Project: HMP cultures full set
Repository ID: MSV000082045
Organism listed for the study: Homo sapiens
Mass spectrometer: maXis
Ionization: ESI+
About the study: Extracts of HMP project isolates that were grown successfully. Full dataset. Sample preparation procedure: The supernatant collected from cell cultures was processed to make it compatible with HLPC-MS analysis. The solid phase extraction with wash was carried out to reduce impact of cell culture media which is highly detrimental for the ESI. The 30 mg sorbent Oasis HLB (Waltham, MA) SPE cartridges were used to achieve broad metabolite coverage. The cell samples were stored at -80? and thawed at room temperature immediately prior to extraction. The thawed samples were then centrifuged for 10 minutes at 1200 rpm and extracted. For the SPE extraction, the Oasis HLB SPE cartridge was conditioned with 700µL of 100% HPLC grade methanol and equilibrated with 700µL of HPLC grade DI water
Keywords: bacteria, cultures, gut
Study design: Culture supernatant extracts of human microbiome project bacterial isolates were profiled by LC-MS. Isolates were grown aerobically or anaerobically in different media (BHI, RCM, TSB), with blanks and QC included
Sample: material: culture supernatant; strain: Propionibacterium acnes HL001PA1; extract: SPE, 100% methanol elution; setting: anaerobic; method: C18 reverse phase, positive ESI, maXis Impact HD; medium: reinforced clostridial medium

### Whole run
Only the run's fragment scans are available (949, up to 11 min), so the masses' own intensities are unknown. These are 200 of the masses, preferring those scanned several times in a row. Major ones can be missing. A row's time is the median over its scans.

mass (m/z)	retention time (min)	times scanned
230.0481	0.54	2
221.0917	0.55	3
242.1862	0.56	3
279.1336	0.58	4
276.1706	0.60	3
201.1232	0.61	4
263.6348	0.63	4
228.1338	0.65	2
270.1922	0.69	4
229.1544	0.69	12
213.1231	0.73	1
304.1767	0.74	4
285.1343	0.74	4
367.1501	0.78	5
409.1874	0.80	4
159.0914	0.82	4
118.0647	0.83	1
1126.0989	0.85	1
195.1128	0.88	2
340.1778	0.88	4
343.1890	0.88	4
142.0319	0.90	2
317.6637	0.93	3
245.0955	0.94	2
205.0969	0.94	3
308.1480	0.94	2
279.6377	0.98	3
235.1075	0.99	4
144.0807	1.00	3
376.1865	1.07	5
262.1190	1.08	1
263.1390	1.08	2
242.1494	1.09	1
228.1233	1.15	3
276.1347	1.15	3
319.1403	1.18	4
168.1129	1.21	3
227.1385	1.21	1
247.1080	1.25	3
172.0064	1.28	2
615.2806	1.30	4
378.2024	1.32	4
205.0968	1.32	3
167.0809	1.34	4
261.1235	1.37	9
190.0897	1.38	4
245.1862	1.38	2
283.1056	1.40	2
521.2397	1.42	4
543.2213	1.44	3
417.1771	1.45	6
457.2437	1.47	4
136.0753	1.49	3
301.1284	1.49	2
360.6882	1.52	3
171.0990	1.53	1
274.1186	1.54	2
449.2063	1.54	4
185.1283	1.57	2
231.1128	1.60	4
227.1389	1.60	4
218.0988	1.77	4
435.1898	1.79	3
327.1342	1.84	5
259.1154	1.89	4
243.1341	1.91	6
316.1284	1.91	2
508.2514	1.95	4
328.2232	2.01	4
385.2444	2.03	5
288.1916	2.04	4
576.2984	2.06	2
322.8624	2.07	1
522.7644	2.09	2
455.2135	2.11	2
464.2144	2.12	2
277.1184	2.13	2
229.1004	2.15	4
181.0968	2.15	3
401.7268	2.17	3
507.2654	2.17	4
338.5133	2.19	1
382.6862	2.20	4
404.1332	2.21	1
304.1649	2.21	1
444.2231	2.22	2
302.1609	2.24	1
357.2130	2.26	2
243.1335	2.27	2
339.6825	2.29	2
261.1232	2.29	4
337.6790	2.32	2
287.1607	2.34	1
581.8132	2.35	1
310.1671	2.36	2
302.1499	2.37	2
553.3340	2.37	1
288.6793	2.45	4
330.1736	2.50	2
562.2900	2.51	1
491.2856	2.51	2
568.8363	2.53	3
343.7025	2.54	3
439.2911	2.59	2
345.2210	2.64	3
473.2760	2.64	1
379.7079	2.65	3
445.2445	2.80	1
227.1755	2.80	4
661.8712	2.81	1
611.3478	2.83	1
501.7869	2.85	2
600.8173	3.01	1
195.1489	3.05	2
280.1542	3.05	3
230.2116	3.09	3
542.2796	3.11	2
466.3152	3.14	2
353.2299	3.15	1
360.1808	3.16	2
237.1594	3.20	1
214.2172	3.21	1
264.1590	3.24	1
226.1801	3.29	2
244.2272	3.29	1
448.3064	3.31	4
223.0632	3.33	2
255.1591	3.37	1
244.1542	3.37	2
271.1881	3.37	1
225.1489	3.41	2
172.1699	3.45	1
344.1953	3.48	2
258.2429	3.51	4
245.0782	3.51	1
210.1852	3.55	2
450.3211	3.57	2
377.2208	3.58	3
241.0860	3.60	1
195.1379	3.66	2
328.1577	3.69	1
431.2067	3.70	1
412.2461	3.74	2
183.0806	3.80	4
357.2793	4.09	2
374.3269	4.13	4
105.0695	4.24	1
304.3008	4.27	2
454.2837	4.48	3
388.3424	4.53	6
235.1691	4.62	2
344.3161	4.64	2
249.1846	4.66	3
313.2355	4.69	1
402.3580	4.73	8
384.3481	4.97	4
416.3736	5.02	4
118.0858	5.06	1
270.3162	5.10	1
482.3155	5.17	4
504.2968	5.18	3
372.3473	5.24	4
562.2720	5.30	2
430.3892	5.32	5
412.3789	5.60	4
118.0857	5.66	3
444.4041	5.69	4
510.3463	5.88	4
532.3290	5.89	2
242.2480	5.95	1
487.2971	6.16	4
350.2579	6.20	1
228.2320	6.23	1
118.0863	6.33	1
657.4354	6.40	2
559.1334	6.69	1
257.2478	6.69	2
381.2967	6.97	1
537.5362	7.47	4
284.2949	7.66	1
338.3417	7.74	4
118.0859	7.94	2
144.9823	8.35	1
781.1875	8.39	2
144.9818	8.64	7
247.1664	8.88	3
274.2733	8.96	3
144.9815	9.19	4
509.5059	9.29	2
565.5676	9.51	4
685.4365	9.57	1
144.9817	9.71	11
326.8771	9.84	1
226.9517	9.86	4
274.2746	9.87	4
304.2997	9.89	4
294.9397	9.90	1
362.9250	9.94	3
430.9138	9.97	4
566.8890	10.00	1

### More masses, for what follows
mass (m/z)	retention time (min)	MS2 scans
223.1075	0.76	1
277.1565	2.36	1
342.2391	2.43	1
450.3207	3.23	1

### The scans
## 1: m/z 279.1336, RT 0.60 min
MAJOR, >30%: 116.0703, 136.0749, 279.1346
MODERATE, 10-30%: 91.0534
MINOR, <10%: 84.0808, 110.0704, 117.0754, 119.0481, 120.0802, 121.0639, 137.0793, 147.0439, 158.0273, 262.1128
[M+H]+ of tyrosyl-proline (C14H18N2O4); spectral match. NC(Cc1ccc(O)cc1)C(=O)N1CCCC1C(=O)O.
Peaks:
  279.1346 = C14H19N2O4+ precursor
  147.0439 = C9H7O2+
  136.0749 = C8H10NO+ tyrosine immonium
  121.0639 = C8H9O+
  120.0802 = C8H10N+ phenylalanine immonium
  119.0481 = C8H7O+
  116.0703 = C5H10NO2+ (piece *N1CCCC1C(=O)O)
  91.0534 = C7H7+ benzyl/tropylium
  84.0808 = C5H10N+

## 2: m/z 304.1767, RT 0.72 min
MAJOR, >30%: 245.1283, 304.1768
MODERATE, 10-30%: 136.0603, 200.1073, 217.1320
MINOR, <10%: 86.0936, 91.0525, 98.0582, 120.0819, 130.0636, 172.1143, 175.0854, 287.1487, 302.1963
Likely N=C(N)NCCCC1NC(=O)C(Cc2ccccc2)NC1=O or a close isomer (C15H21N5O2, [M+H]+).
Peaks:
  304.1768 = C15H22N5O2+ precursor
  287.1487 = C15H19N4O2+
  245.1283 = C14H17N2O2+
  217.1320 = C13H17N2O+
  200.1073 = C13H14NO+
  175.0854 = C10H11N2O+
  136.0603 = C5H6N5+
  130.0636 = C9H8N+

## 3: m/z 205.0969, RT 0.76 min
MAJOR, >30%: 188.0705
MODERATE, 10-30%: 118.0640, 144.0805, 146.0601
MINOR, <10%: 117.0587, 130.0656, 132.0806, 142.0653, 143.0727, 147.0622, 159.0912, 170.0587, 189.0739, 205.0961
[M+H]+, C11H12N2O2, c1[nH]c2ccccc2c1CC(N)C(=O)O, Tryptophan [level 2] Ambiguous: O=C(O)CNCc1c[nH]c2ccccc12 fits too.
Peaks:
  205.0961 = C11H13N2O2+ precursor
  188.0705 = C11H10NO2+
  170.0587 = C11H8NO+
  159.0912 = C10H11N2+
  146.0601 = C9H8NO+
  144.0805 = C10H10N+
  142.0653 = C10H8N+
  132.0806 = C9H10N+
  130.0656 = C9H8N+
  118.0640 = C8H8N+

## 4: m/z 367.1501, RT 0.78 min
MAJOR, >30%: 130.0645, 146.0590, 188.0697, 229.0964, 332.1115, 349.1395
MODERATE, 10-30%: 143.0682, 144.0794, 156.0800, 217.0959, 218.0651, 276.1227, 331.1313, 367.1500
Likely 1-beta-D-Glucopyranosyl-L-tryptophan, NC(Cc1cn(C2OC(CO)C(O)C(O)C2O)c2ccccc12)C(=O)O or a close isomer (C17H22N2O7, [M+H]+).
Peaks:
  367.1500 = C17H23N2O7+ precursor
  349.1395 = C17H21N2O6+
  332.1115 = C17H18NO6+
  276.1227 = C15H18NO4+
  229.0964 = C13H13N2O2+
  218.0651 = C8H12NO6+
  217.0959 = C12H13N2O2+
  188.0697 = C11H10NO2+
  156.0800 = C11H10N+
  146.0590 = C9H8NO+
  144.0794 = C10H10N+
  130.0645 = C9H8N+

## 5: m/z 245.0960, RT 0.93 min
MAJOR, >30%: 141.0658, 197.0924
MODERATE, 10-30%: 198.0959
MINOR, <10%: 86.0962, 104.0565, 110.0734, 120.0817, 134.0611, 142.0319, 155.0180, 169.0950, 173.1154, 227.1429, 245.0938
Tentatively CSCCC1NC(=O)C2CC(O)CN2C1=O or a related isomer (C10H16N2O3S, [M+H]+). Class: Carboxylic acids and derivatives.
Peaks:
  245.0938 = C10H17N2O3S+ precursor
  197.0924 = C9H13N2O3+
  173.1154 = C9H17O3+
  142.0319 = C6H8NOS+
  141.0658 = C6H9N2O2+

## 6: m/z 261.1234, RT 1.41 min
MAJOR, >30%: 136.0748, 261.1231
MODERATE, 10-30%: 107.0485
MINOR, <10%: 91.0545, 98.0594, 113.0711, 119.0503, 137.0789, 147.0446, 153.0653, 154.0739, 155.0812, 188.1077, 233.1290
[M+H]+ of C14H16N2O3. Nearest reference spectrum cyclo(tyrosyl-prolyl), O=C1C(Cc2ccc(O)cc2)N=C(O)C2CCCN12; the fit is partial, so an isomer is as likely.
Peaks:
  261.1231 = C14H17N2O3+ precursor
  233.1290 = C13H17N2O2+
  188.1077 = C12H14NO+
  155.0812 = C7H11N2O2+
  154.0739 = C7H10N2O2+•
  153.0653 = C7H9N2O2+
  147.0446 = C9H7O2+
  136.0748 = C8H10NO+
  113.0711 = C5H9N2O+
  107.0485 = C7H7O+
  98.0594 = C5H8NO+
  91.0545 = C7H7+

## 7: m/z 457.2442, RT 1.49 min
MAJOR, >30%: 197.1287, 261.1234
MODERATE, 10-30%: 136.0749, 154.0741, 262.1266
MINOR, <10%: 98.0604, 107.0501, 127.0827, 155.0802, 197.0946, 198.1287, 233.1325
Tentatively Mabetailiamide, CC(C)C1NC(=O)C2CCCN2C(=O)C(Cc2ccc(O)cc2)NC(=O)C2CCCN2C1=O or a related isomer (C24H32N4O5, [M+H]+). Class: Carboxylic acids and derivatives.
Peaks:
  261.1234 = C14H17N2O3+
  198.1287 = C14H16N+
  197.1287 = C10H17N2O2+
  155.0802 = C7H11N2O2+
  154.0741 = C7H10N2O2+•
  136.0749 = C8H10NO+
  107.0501 = C7H7O+

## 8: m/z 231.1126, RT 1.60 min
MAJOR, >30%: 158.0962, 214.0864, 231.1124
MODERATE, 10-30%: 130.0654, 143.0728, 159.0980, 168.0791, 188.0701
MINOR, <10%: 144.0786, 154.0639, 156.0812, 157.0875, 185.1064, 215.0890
Level 2: Tetrahydroharman-3-carboxylic acid | C13H14N2O2 | [M+H]+ | CC1NC(C(=O)O)Cc2c1[nH]c1ccccc21 No standard was run, so an isomer is possible. Compound class: Alkaloids and derivatives > Harmala alkaloids.
Peaks:
  231.1124 = C13H15N2O2+ precursor
  214.0864 = C13H12NO2+
  188.0701 = C11H10NO2+
  185.1064 = C12H13N2+
  168.0791 = C12H10N+
  158.0962 = C11H12N+
  156.0812 = C11H10N+
  154.0639 = C11H8N+
  143.0728 = C10H9N+•
  130.0654 = C9H8N+ indolylmethyl (quinolinium)

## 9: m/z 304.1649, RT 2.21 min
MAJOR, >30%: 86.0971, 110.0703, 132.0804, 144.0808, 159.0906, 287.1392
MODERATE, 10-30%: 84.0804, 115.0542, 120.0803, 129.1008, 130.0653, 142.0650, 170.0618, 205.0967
Tentatively tryptophylvaline, CC(C)C(NC(=O)C(N)Cc1c[nH]c2ccccc12)C(=O)O or a related isomer (C16H21N3O3, [M+H]+). Class: Carboxylic acids and derivatives.
Peaks:
  287.1392 = C16H19N2O3+
  205.0967 = C11H13N2O2+
  159.0906 = C10H11N2+
  144.0808 = C10H10N+
  142.0650 = C10H8N+
  132.0804 = C9H10N+
  130.0653 = C9H8N+
  129.1008 = C6H13N2O+
  120.0803 = C8H10N+
  115.0542 = C9H7+
  110.0703 = C5H8N3+
  86.0971 = C5H12N+
  84.0804 = C5H10N+

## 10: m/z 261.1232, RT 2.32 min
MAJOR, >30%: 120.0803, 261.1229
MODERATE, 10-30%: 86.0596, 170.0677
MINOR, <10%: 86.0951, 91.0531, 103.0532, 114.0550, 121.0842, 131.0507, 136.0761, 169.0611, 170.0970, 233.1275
C14H16N2O3, [M+H]+: cyclo(Phe-4-Hyp) or an isomer (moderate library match). O=C1NC(Cc2ccccc2)C(=O)N2CC(O)CC12.
Peaks:
  261.1229 = C14H17N2O3+ precursor
  233.1275 = C13H17N2O2+
  170.0677 = C7H10N2O3+•
  120.0803 = C8H10N+
  114.0550 = C5H8NO2+
  103.0532 = C8H7+

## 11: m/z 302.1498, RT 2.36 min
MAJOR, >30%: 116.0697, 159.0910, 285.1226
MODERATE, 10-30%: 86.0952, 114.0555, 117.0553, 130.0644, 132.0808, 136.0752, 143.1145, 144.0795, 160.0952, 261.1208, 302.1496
Likely trp-pro, NC(Cc1c[nH]c2ccccc12)C(=O)N1CCCC1C(=O)O or a close isomer (C16H19N3O3, [M+H]+). Class: Carboxylic acids and derivatives.
Peaks:
  302.1496 = C16H20N3O3+ precursor
  285.1226 = C16H17N2O3+
  261.1208 = C14H17N2O3+
  159.0910 = C10H11N2+
  144.0795 = C10H10N+
  136.0752 = C8H10NO+
  132.0808 = C9H10N+
  130.0644 = C9H8N+
  117.0553 = C5H9O3+
  116.0697 = C5H10NO2+
  114.0555 = C5H8NO2+
  86.0952 = C5H12N+

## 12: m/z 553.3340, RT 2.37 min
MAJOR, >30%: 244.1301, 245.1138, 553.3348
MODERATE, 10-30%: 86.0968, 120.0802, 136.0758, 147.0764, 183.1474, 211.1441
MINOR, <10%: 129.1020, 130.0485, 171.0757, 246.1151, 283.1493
Tentatively CC(C)CC(N)C(=O)N1CCCC1C(=O)NC(C(=O)N1CCCC1C(=O)NC(CCC(N)=O)C(=O)O)C(C)C or a related isomer (C26H44N6O7, [M+H]+).
Peaks:
  553.3348 = C26H45N6O7+ precursor
  211.1441 = C11H19N2O2+
  171.0757 = C7H11N2O3+
  147.0764 = C5H11N2O3+
  136.0758 = C8H10NO+
  130.0485 = C5H8NO3+
  129.1020 = C6H13N2O+
  120.0802 = C8H10N+
  86.0968 = C5H12N+

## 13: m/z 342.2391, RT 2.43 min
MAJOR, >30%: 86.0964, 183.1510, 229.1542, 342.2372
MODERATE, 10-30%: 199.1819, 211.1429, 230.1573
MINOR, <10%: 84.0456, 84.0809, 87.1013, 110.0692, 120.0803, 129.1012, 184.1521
[M+H]+ of C17H31N3O4: diprotin A, CCC(C)C(N)C(=O)N1CCCC1C(=O)NC(C(=O)O)C(C)CC, or an isomer much like it. Class: Carboxylic acids and derivatives.
Peaks:
  342.2372 = C17H32N3O4+ precursor
  229.1542 = C11H21N2O3+
  211.1429 = C11H19N2O2+
  129.1012 = C6H13N2O+
  120.0803 = C8H10N+
  86.0964 = C5H12N+
Possible structures for C17H31N3O4 [M+H]+ (probability):
  diprotin A, CCC(C)C(N)C(=O)N1CCCC1C(=O)NC(C(=O)O)C(C)CC: 19%
  Leu-Pro-Ile, CCC(C)C(NC(=O)C1CCCN1C(=O)C(N)CC(C)C)C(=O)O: 7%
  Ile-Pro-Leu, CCC(C)C(N)C(=O)N1CCCC1C(=O)NC(CC(C)C)C(=O)O: 6%
  Leu-Pro-Leu, CC(C)CC(N)C(=O)N1CCCC1C(=O)NC(CC(C)C)C(=O)O: 5%
  other: 63%

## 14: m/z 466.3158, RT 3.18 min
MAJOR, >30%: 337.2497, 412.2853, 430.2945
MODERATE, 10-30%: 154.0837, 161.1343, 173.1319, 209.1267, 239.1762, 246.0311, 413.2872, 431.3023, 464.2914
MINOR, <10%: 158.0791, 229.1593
[M+H]+ of C26H43NO6: glycocholic acid, CC(CCC(=O)NCC(=O)O)C1CCC2C3C(O)CC4CC(O)CCC4(C)C3CC(O)C12C, or an isomer much like it.
Peaks:
  431.3023 = C26H41NO4+•
  430.2945 = C26H40NO4+
  412.2853 = C26H38NO3+
  337.2497 = C24H33O+
  229.1593 = C16H21O+
  173.1319 = C13H17+
Possible structures for C26H43NO6 [M+H]+ (probability):
  glycocholic acid, CC(CCC(=O)NCC(=O)O)C1CCC2C3C(O)CC4CC(O)CCC4(C)C3CC(O)C12C: 16%
  CC(CCC(=O)NCC(=O)O)C1CCC2C3(O)CCC4CC(O)CCC4(C)C3CC(O)C12C: 11%
  CC(CCC(=O)NCC(=O)O)C1CCC2C3CC(O)C4CC(O)CCC4(C)C3CC(O)C12C: 5%
  glycohyocholic acid, CC(CCC(=O)NCC(=O)O)C1CCC2C3C(O)C(O)C4CC(O)CCC4(C)C3CCC12C: 5%
  CC(CCC(=O)O)C1CCC2C3C(O)CC4CC(O)CC(C(=O)CN)C4(C)C3CC(O)C12C: 4%
  other: 59%

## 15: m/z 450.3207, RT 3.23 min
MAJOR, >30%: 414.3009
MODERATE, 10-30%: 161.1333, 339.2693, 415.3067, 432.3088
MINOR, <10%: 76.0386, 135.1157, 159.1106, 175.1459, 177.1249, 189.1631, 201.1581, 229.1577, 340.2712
Tentative: Glycoursodeoxycholic acid (C26H43NO5, [M+H]+), CC(CCC(=O)NCC(=O)O)C1CCC2C3C(O)CC4CC(O)CCC4(C)C3CCC12C, or a close isomer. The spectrum does not separate it from Glycohyodeoxycholic acid (CC(CCC(=O)NCC(=O)O)C1CCC2C3CC(O)C4CC(O)CCC4(C)C3CCC12C).
Peaks:
  432.3088 = C26H42NO4+
  414.3009 = C26H40NO3+
  339.2693 = C24H35O+
  229.1577 = C16H21O+
  189.1631 = C14H21+
  161.1333 = C12H17+
  135.1157 = C10H15+

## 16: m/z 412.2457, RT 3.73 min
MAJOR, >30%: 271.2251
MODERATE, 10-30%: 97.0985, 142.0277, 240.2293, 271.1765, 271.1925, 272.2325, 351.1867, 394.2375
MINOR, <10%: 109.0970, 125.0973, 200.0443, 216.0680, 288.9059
[M+H]+ of LPE 13:0, C18H38NO7P (rule-based lipid annotation).
Peaks:
  271.2251 = C16H31O3+

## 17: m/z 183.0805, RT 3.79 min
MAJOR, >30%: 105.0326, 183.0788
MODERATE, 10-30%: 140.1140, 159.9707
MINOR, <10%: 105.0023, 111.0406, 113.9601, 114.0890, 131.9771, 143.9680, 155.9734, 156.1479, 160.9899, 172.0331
Likely Benzophenone, O=C(c1ccccc1)c1ccccc1 (C13H10O, [M+H]+). Class: Benzene and substituted derivatives.
Peaks:
  183.0788 = C13H11O+ precursor
  105.0326 = C7H5O+ benzoyl
Possible structures for C13H10O [M+H]+ (probability):
  Benzophenone, O=C(c1ccccc1)c1ccccc1: 88%
  other: 12%

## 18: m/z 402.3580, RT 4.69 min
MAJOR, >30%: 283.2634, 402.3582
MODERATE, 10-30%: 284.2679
Likely 2-hexadecanoyloxyethyl-bis(2-hydroxyethyl)-methylazanium, CCCCCCCCCCCCCCCC(=O)OCC[N+](C)(CCO)CCO or a close isomer (C23H48NO4, [M]+).
Peaks:
  402.3582 = C23H48NO4+ precursor
  283.2634 = C18H35O2+

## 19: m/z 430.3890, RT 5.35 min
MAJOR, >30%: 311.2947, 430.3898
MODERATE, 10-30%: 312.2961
Tentatively bis(2-hydroxyethyl)-methyl-(2-octadecanoyloxyethyl)azanium, CCCCCCCCCCCCCCCCCC(=O)OCC[N+](C)(CCO)CCO or a related isomer (C25H52NO4, [M]+).
Peaks:
  430.3898 = C25H52NO4+ precursor
  311.2947 = C20H39O2+

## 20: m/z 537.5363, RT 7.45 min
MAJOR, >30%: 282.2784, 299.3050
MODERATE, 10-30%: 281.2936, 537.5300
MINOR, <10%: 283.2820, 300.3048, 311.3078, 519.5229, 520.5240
Tentatively N-[2-(hexadecanoylamino)ethyl]hexadecanamide, CCCCCCCCCCCCCCCC(=O)NCCNC(=O)CCCCCCCCCCCCCCC or a related isomer (C34H68N2O2, [M+H]+).
Peaks:
  537.5300 = C34H69N2O2+ precursor
  299.3050 = C18H39N2O+
  282.2784 = C18H36NO+
  281.2936 = C18H37N2+

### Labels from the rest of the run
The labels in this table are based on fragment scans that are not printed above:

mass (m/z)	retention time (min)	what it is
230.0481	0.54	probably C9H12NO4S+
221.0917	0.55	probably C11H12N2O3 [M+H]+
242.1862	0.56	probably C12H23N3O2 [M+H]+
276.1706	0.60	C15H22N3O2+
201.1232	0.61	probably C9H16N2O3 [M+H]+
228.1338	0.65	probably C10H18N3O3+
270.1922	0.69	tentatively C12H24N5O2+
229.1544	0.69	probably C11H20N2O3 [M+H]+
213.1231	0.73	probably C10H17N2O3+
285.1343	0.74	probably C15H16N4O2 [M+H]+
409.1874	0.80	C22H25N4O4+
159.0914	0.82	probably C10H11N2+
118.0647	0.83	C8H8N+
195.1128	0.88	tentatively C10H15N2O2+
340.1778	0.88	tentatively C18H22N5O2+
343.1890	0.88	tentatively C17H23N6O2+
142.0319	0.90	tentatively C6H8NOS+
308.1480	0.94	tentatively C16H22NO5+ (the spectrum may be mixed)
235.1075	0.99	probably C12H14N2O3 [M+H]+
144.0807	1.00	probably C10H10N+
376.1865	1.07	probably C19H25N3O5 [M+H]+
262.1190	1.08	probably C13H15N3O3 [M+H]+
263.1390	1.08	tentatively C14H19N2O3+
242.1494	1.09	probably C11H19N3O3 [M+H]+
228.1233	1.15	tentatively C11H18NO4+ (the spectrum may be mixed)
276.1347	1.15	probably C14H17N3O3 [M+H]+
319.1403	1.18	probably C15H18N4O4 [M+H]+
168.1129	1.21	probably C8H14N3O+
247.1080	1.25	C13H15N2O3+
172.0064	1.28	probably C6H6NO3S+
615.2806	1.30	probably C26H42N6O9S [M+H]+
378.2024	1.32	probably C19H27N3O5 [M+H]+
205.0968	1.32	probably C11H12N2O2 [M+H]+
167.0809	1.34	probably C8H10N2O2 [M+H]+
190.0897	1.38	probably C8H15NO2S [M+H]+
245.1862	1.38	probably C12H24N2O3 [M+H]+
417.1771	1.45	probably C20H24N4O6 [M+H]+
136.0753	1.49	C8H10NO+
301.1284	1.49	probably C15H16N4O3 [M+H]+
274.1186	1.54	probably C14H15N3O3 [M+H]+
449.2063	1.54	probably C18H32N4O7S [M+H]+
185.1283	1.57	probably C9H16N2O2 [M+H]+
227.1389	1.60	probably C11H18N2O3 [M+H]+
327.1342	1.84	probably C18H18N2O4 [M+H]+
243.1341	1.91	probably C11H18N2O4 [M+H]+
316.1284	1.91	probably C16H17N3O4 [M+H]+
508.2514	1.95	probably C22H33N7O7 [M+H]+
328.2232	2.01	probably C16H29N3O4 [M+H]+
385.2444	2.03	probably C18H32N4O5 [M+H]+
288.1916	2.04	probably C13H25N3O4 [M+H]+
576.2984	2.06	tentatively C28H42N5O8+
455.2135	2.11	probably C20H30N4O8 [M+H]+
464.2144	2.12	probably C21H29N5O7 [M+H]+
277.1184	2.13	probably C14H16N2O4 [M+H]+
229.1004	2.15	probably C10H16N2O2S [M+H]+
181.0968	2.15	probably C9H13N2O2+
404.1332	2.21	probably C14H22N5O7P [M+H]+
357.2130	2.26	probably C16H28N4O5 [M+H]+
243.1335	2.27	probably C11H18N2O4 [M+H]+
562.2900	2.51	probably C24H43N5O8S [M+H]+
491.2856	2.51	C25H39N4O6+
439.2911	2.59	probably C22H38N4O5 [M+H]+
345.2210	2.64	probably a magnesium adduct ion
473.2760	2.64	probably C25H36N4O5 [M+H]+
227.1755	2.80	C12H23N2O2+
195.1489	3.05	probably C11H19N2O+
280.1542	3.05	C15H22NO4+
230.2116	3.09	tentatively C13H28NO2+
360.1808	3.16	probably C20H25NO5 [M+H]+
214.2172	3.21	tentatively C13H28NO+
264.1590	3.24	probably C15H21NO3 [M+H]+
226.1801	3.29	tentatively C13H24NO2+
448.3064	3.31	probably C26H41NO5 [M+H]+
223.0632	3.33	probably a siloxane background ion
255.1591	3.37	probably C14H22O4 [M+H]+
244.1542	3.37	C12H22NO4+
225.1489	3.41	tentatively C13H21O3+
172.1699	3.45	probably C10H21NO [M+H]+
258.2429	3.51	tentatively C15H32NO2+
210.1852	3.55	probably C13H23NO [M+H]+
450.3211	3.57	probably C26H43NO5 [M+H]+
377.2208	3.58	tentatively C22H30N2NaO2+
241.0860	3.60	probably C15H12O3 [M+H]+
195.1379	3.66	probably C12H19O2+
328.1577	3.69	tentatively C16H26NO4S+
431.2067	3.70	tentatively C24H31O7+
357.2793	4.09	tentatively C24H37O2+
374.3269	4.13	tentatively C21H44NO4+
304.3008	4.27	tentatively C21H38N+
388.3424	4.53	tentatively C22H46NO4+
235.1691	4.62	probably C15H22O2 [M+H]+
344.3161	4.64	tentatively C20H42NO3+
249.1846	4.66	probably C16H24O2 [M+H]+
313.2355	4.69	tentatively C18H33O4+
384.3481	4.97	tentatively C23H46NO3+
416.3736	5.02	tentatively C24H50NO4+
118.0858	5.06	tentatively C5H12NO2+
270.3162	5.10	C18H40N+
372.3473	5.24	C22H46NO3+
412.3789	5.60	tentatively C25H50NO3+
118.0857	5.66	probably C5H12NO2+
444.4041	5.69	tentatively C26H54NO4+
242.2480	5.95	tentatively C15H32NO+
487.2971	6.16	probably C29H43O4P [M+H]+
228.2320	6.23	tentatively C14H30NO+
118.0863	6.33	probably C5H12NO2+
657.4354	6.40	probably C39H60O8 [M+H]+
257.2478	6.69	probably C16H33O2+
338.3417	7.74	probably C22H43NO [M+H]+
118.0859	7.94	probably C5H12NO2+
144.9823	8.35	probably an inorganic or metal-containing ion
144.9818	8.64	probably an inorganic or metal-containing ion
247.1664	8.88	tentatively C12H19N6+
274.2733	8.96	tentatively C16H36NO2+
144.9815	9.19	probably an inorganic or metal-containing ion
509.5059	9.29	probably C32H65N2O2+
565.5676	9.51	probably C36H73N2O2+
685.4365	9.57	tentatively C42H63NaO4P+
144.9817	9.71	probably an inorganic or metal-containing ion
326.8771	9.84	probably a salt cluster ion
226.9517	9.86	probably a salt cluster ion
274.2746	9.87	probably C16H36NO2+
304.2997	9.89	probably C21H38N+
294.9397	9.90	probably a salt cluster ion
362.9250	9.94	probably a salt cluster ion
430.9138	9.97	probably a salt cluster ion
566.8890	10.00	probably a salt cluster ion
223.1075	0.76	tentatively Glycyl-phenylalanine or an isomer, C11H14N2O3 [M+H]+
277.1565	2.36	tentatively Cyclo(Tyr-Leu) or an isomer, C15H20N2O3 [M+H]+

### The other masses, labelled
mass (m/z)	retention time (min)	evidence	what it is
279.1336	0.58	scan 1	putatively tyrosyl-proline, C14H18N2O4 [M+H]+
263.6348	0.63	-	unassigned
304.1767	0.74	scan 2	likely N=C(N)NCCCC1NC(=O)C(Cc2ccccc2)NC1=O or an isomer, C15H21N5O2 [M+H]+
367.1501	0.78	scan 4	likely 1-beta-D-Glucopyranosyl-L-tryptophan or an isomer, C17H22N2O7 [M+H]+
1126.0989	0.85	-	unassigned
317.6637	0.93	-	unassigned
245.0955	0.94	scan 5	tentatively CSCCC1NC(=O)C2CC(O)CN2C1=O or an isomer, C10H16N2O3S [M+H]+
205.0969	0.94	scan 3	putatively Tryptophan or an isomer, C11H12N2O2 [M+H]+
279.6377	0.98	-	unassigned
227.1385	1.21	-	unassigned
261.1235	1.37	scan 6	tentatively cyclo(tyrosyl-prolyl) or an isomer, C14H16N2O3 [M+H]+
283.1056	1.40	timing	probably [M+Na]+ of the molecule that gives 261.1235 (tentatively cyclo(tyrosyl-prolyl) or an isomer)
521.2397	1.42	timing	probably [2M+H]+ of the molecule that gives 261.1235 (tentatively cyclo(tyrosyl-prolyl) or an isomer)
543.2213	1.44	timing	probably [2M+Na]+ of the molecule that gives 261.1235 (tentatively cyclo(tyrosyl-prolyl) or an isomer)
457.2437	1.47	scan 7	tentatively Mabetailiamide or an isomer, C24H32N4O5 [M+H]+
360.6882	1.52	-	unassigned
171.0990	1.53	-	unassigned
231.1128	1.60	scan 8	putatively Tetrahydroharman-3-carboxylic acid, C13H14N2O2 [M+H]+
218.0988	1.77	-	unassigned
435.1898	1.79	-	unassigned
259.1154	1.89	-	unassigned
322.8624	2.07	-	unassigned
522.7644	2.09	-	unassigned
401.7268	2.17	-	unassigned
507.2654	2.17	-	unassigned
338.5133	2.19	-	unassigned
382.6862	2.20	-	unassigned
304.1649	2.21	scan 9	tentatively tryptophylvaline or an isomer, C16H21N3O3 [M+H]+
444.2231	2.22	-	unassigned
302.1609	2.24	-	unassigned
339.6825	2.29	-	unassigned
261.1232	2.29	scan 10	tentatively cyclo(Phe-4-Hyp) or an isomer, C14H16N2O3 [M+H]+
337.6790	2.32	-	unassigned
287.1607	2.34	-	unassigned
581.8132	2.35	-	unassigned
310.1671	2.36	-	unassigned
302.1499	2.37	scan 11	likely trp-pro or an isomer, C16H19N3O3 [M+H]+
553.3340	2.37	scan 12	tentatively CC(C)CC(N)C(=O)N1CCCC1C(=O)NC(C(=O)N1CCCC1C(=O)NC(CCC(N)=O)C(=O)O)C(C)C or an isomer, C26H44N6O7 [M+H]+
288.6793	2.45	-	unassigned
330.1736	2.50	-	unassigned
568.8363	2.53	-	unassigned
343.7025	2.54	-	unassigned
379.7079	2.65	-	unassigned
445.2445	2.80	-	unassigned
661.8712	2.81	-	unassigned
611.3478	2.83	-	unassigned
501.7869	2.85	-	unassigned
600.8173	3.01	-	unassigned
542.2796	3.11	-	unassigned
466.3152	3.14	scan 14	glycocholic acid or an isomer, C26H43NO6 [M+H]+
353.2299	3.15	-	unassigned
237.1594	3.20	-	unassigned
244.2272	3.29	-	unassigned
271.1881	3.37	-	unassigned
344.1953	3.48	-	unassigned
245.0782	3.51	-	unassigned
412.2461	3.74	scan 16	LPE 13:0, C18H38NO7P [M+H]+
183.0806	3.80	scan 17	likely Benzophenone, C13H10O [M+H]+, usually a lab contaminant
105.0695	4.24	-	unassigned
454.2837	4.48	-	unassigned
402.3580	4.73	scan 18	likely 2-hexadecanoyloxyethyl-bis(2-hydroxyethyl)-methylazanium or an isomer, C23H48NO4 [M]+, usually a lab contaminant
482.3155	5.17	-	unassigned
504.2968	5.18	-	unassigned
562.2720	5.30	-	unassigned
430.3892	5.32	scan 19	tentatively bis(2-hydroxyethyl)-methyl-(2-octadecanoyloxyethyl)azanium or an isomer, C25H52NO4 [M]+, usually a lab contaminant
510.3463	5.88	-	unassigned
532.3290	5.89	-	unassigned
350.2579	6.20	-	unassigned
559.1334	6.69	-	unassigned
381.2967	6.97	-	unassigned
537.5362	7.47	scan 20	tentatively N-[2-(hexadecanoylamino)ethyl]hexadecanamide or an isomer, C34H68N2O2 [M+H]+, usually a lab contaminant
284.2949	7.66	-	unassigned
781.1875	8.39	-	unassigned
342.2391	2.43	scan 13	diprotin A or an isomer, C17H31N3O4 [M+H]+
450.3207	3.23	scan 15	tentatively Glycoursodeoxycholic acid or an isomer, C26H43NO5 [M+H]+

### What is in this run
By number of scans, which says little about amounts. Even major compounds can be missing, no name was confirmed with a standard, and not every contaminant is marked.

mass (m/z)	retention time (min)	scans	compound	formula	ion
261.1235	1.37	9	tentatively cyclo(tyrosyl-prolyl) or an isomer	C14H16N2O3	[M+H]+
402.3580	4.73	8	likely 2-hexadecanoyloxyethyl-bis(2-hydroxyethyl)-methylazanium or an isomer, usually a lab contaminant	C23H48NO4	[M]+
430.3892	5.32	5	tentatively bis(2-hydroxyethyl)-methyl-(2-octadecanoyloxyethyl)azanium or an isomer, usually a lab contaminant	C25H52NO4	[M]+
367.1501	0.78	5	likely 1-beta-D-Glucopyranosyl-L-tryptophan or an isomer	C17H22N2O7	[M+H]+
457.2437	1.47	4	tentatively Mabetailiamide or an isomer	C24H32N4O5	[M+H]+
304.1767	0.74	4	likely N=C(N)NCCCC1NC(=O)C(Cc2ccccc2)NC1=O or an isomer	C15H21N5O2	[M+H]+
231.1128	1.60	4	putatively Tetrahydroharman-3-carboxylic acid	C13H14N2O2	[M+H]+
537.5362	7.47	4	tentatively N-[2-(hexadecanoylamino)ethyl]hexadecanamide or an isomer, usually a lab contaminant	C34H68N2O2	[M+H]+
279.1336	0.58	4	putatively tyrosyl-proline	C14H18N2O4	[M+H]+
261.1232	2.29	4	tentatively cyclo(Phe-4-Hyp) or an isomer	C14H16N2O3	[M+H]+
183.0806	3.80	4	likely Benzophenone, usually a lab contaminant	C13H10O	[M+H]+
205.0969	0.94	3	putatively Tryptophan or an isomer	C11H12N2O2	[M+H]+
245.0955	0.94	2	tentatively CSCCC1NC(=O)C2CC(O)CN2C1=O or an isomer	C10H16N2O3S	[M+H]+
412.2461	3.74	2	LPE 13:0	C18H38NO7P	[M+H]+
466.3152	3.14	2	glycocholic acid or an isomer	C26H43NO6	[M+H]+
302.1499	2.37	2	likely trp-pro or an isomer	C16H19N3O3	[M+H]+
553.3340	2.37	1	tentatively CC(C)CC(N)C(=O)N1CCCC1C(=O)NC(C(=O)N1CCCC1C(=O)NC(CCC(N)=O)C(=O)O)C(C)C or an isomer	C26H44N6O7	[M+H]+
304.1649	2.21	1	tentatively tryptophylvaline or an isomer	C16H21N3O3	[M+H]+
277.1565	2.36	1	tentatively Cyclo(Tyr-Leu) or an isomer	C15H20N2O3	[M+H]+
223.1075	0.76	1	tentatively Glycyl-phenylalanine or an isomer	C11H14N2O3	[M+H]+
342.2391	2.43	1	diprotin A or an isomer	C17H31N3O4	[M+H]+
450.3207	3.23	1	tentatively Glycoursodeoxycholic acid or an isomer	C26H43NO5	[M+H]+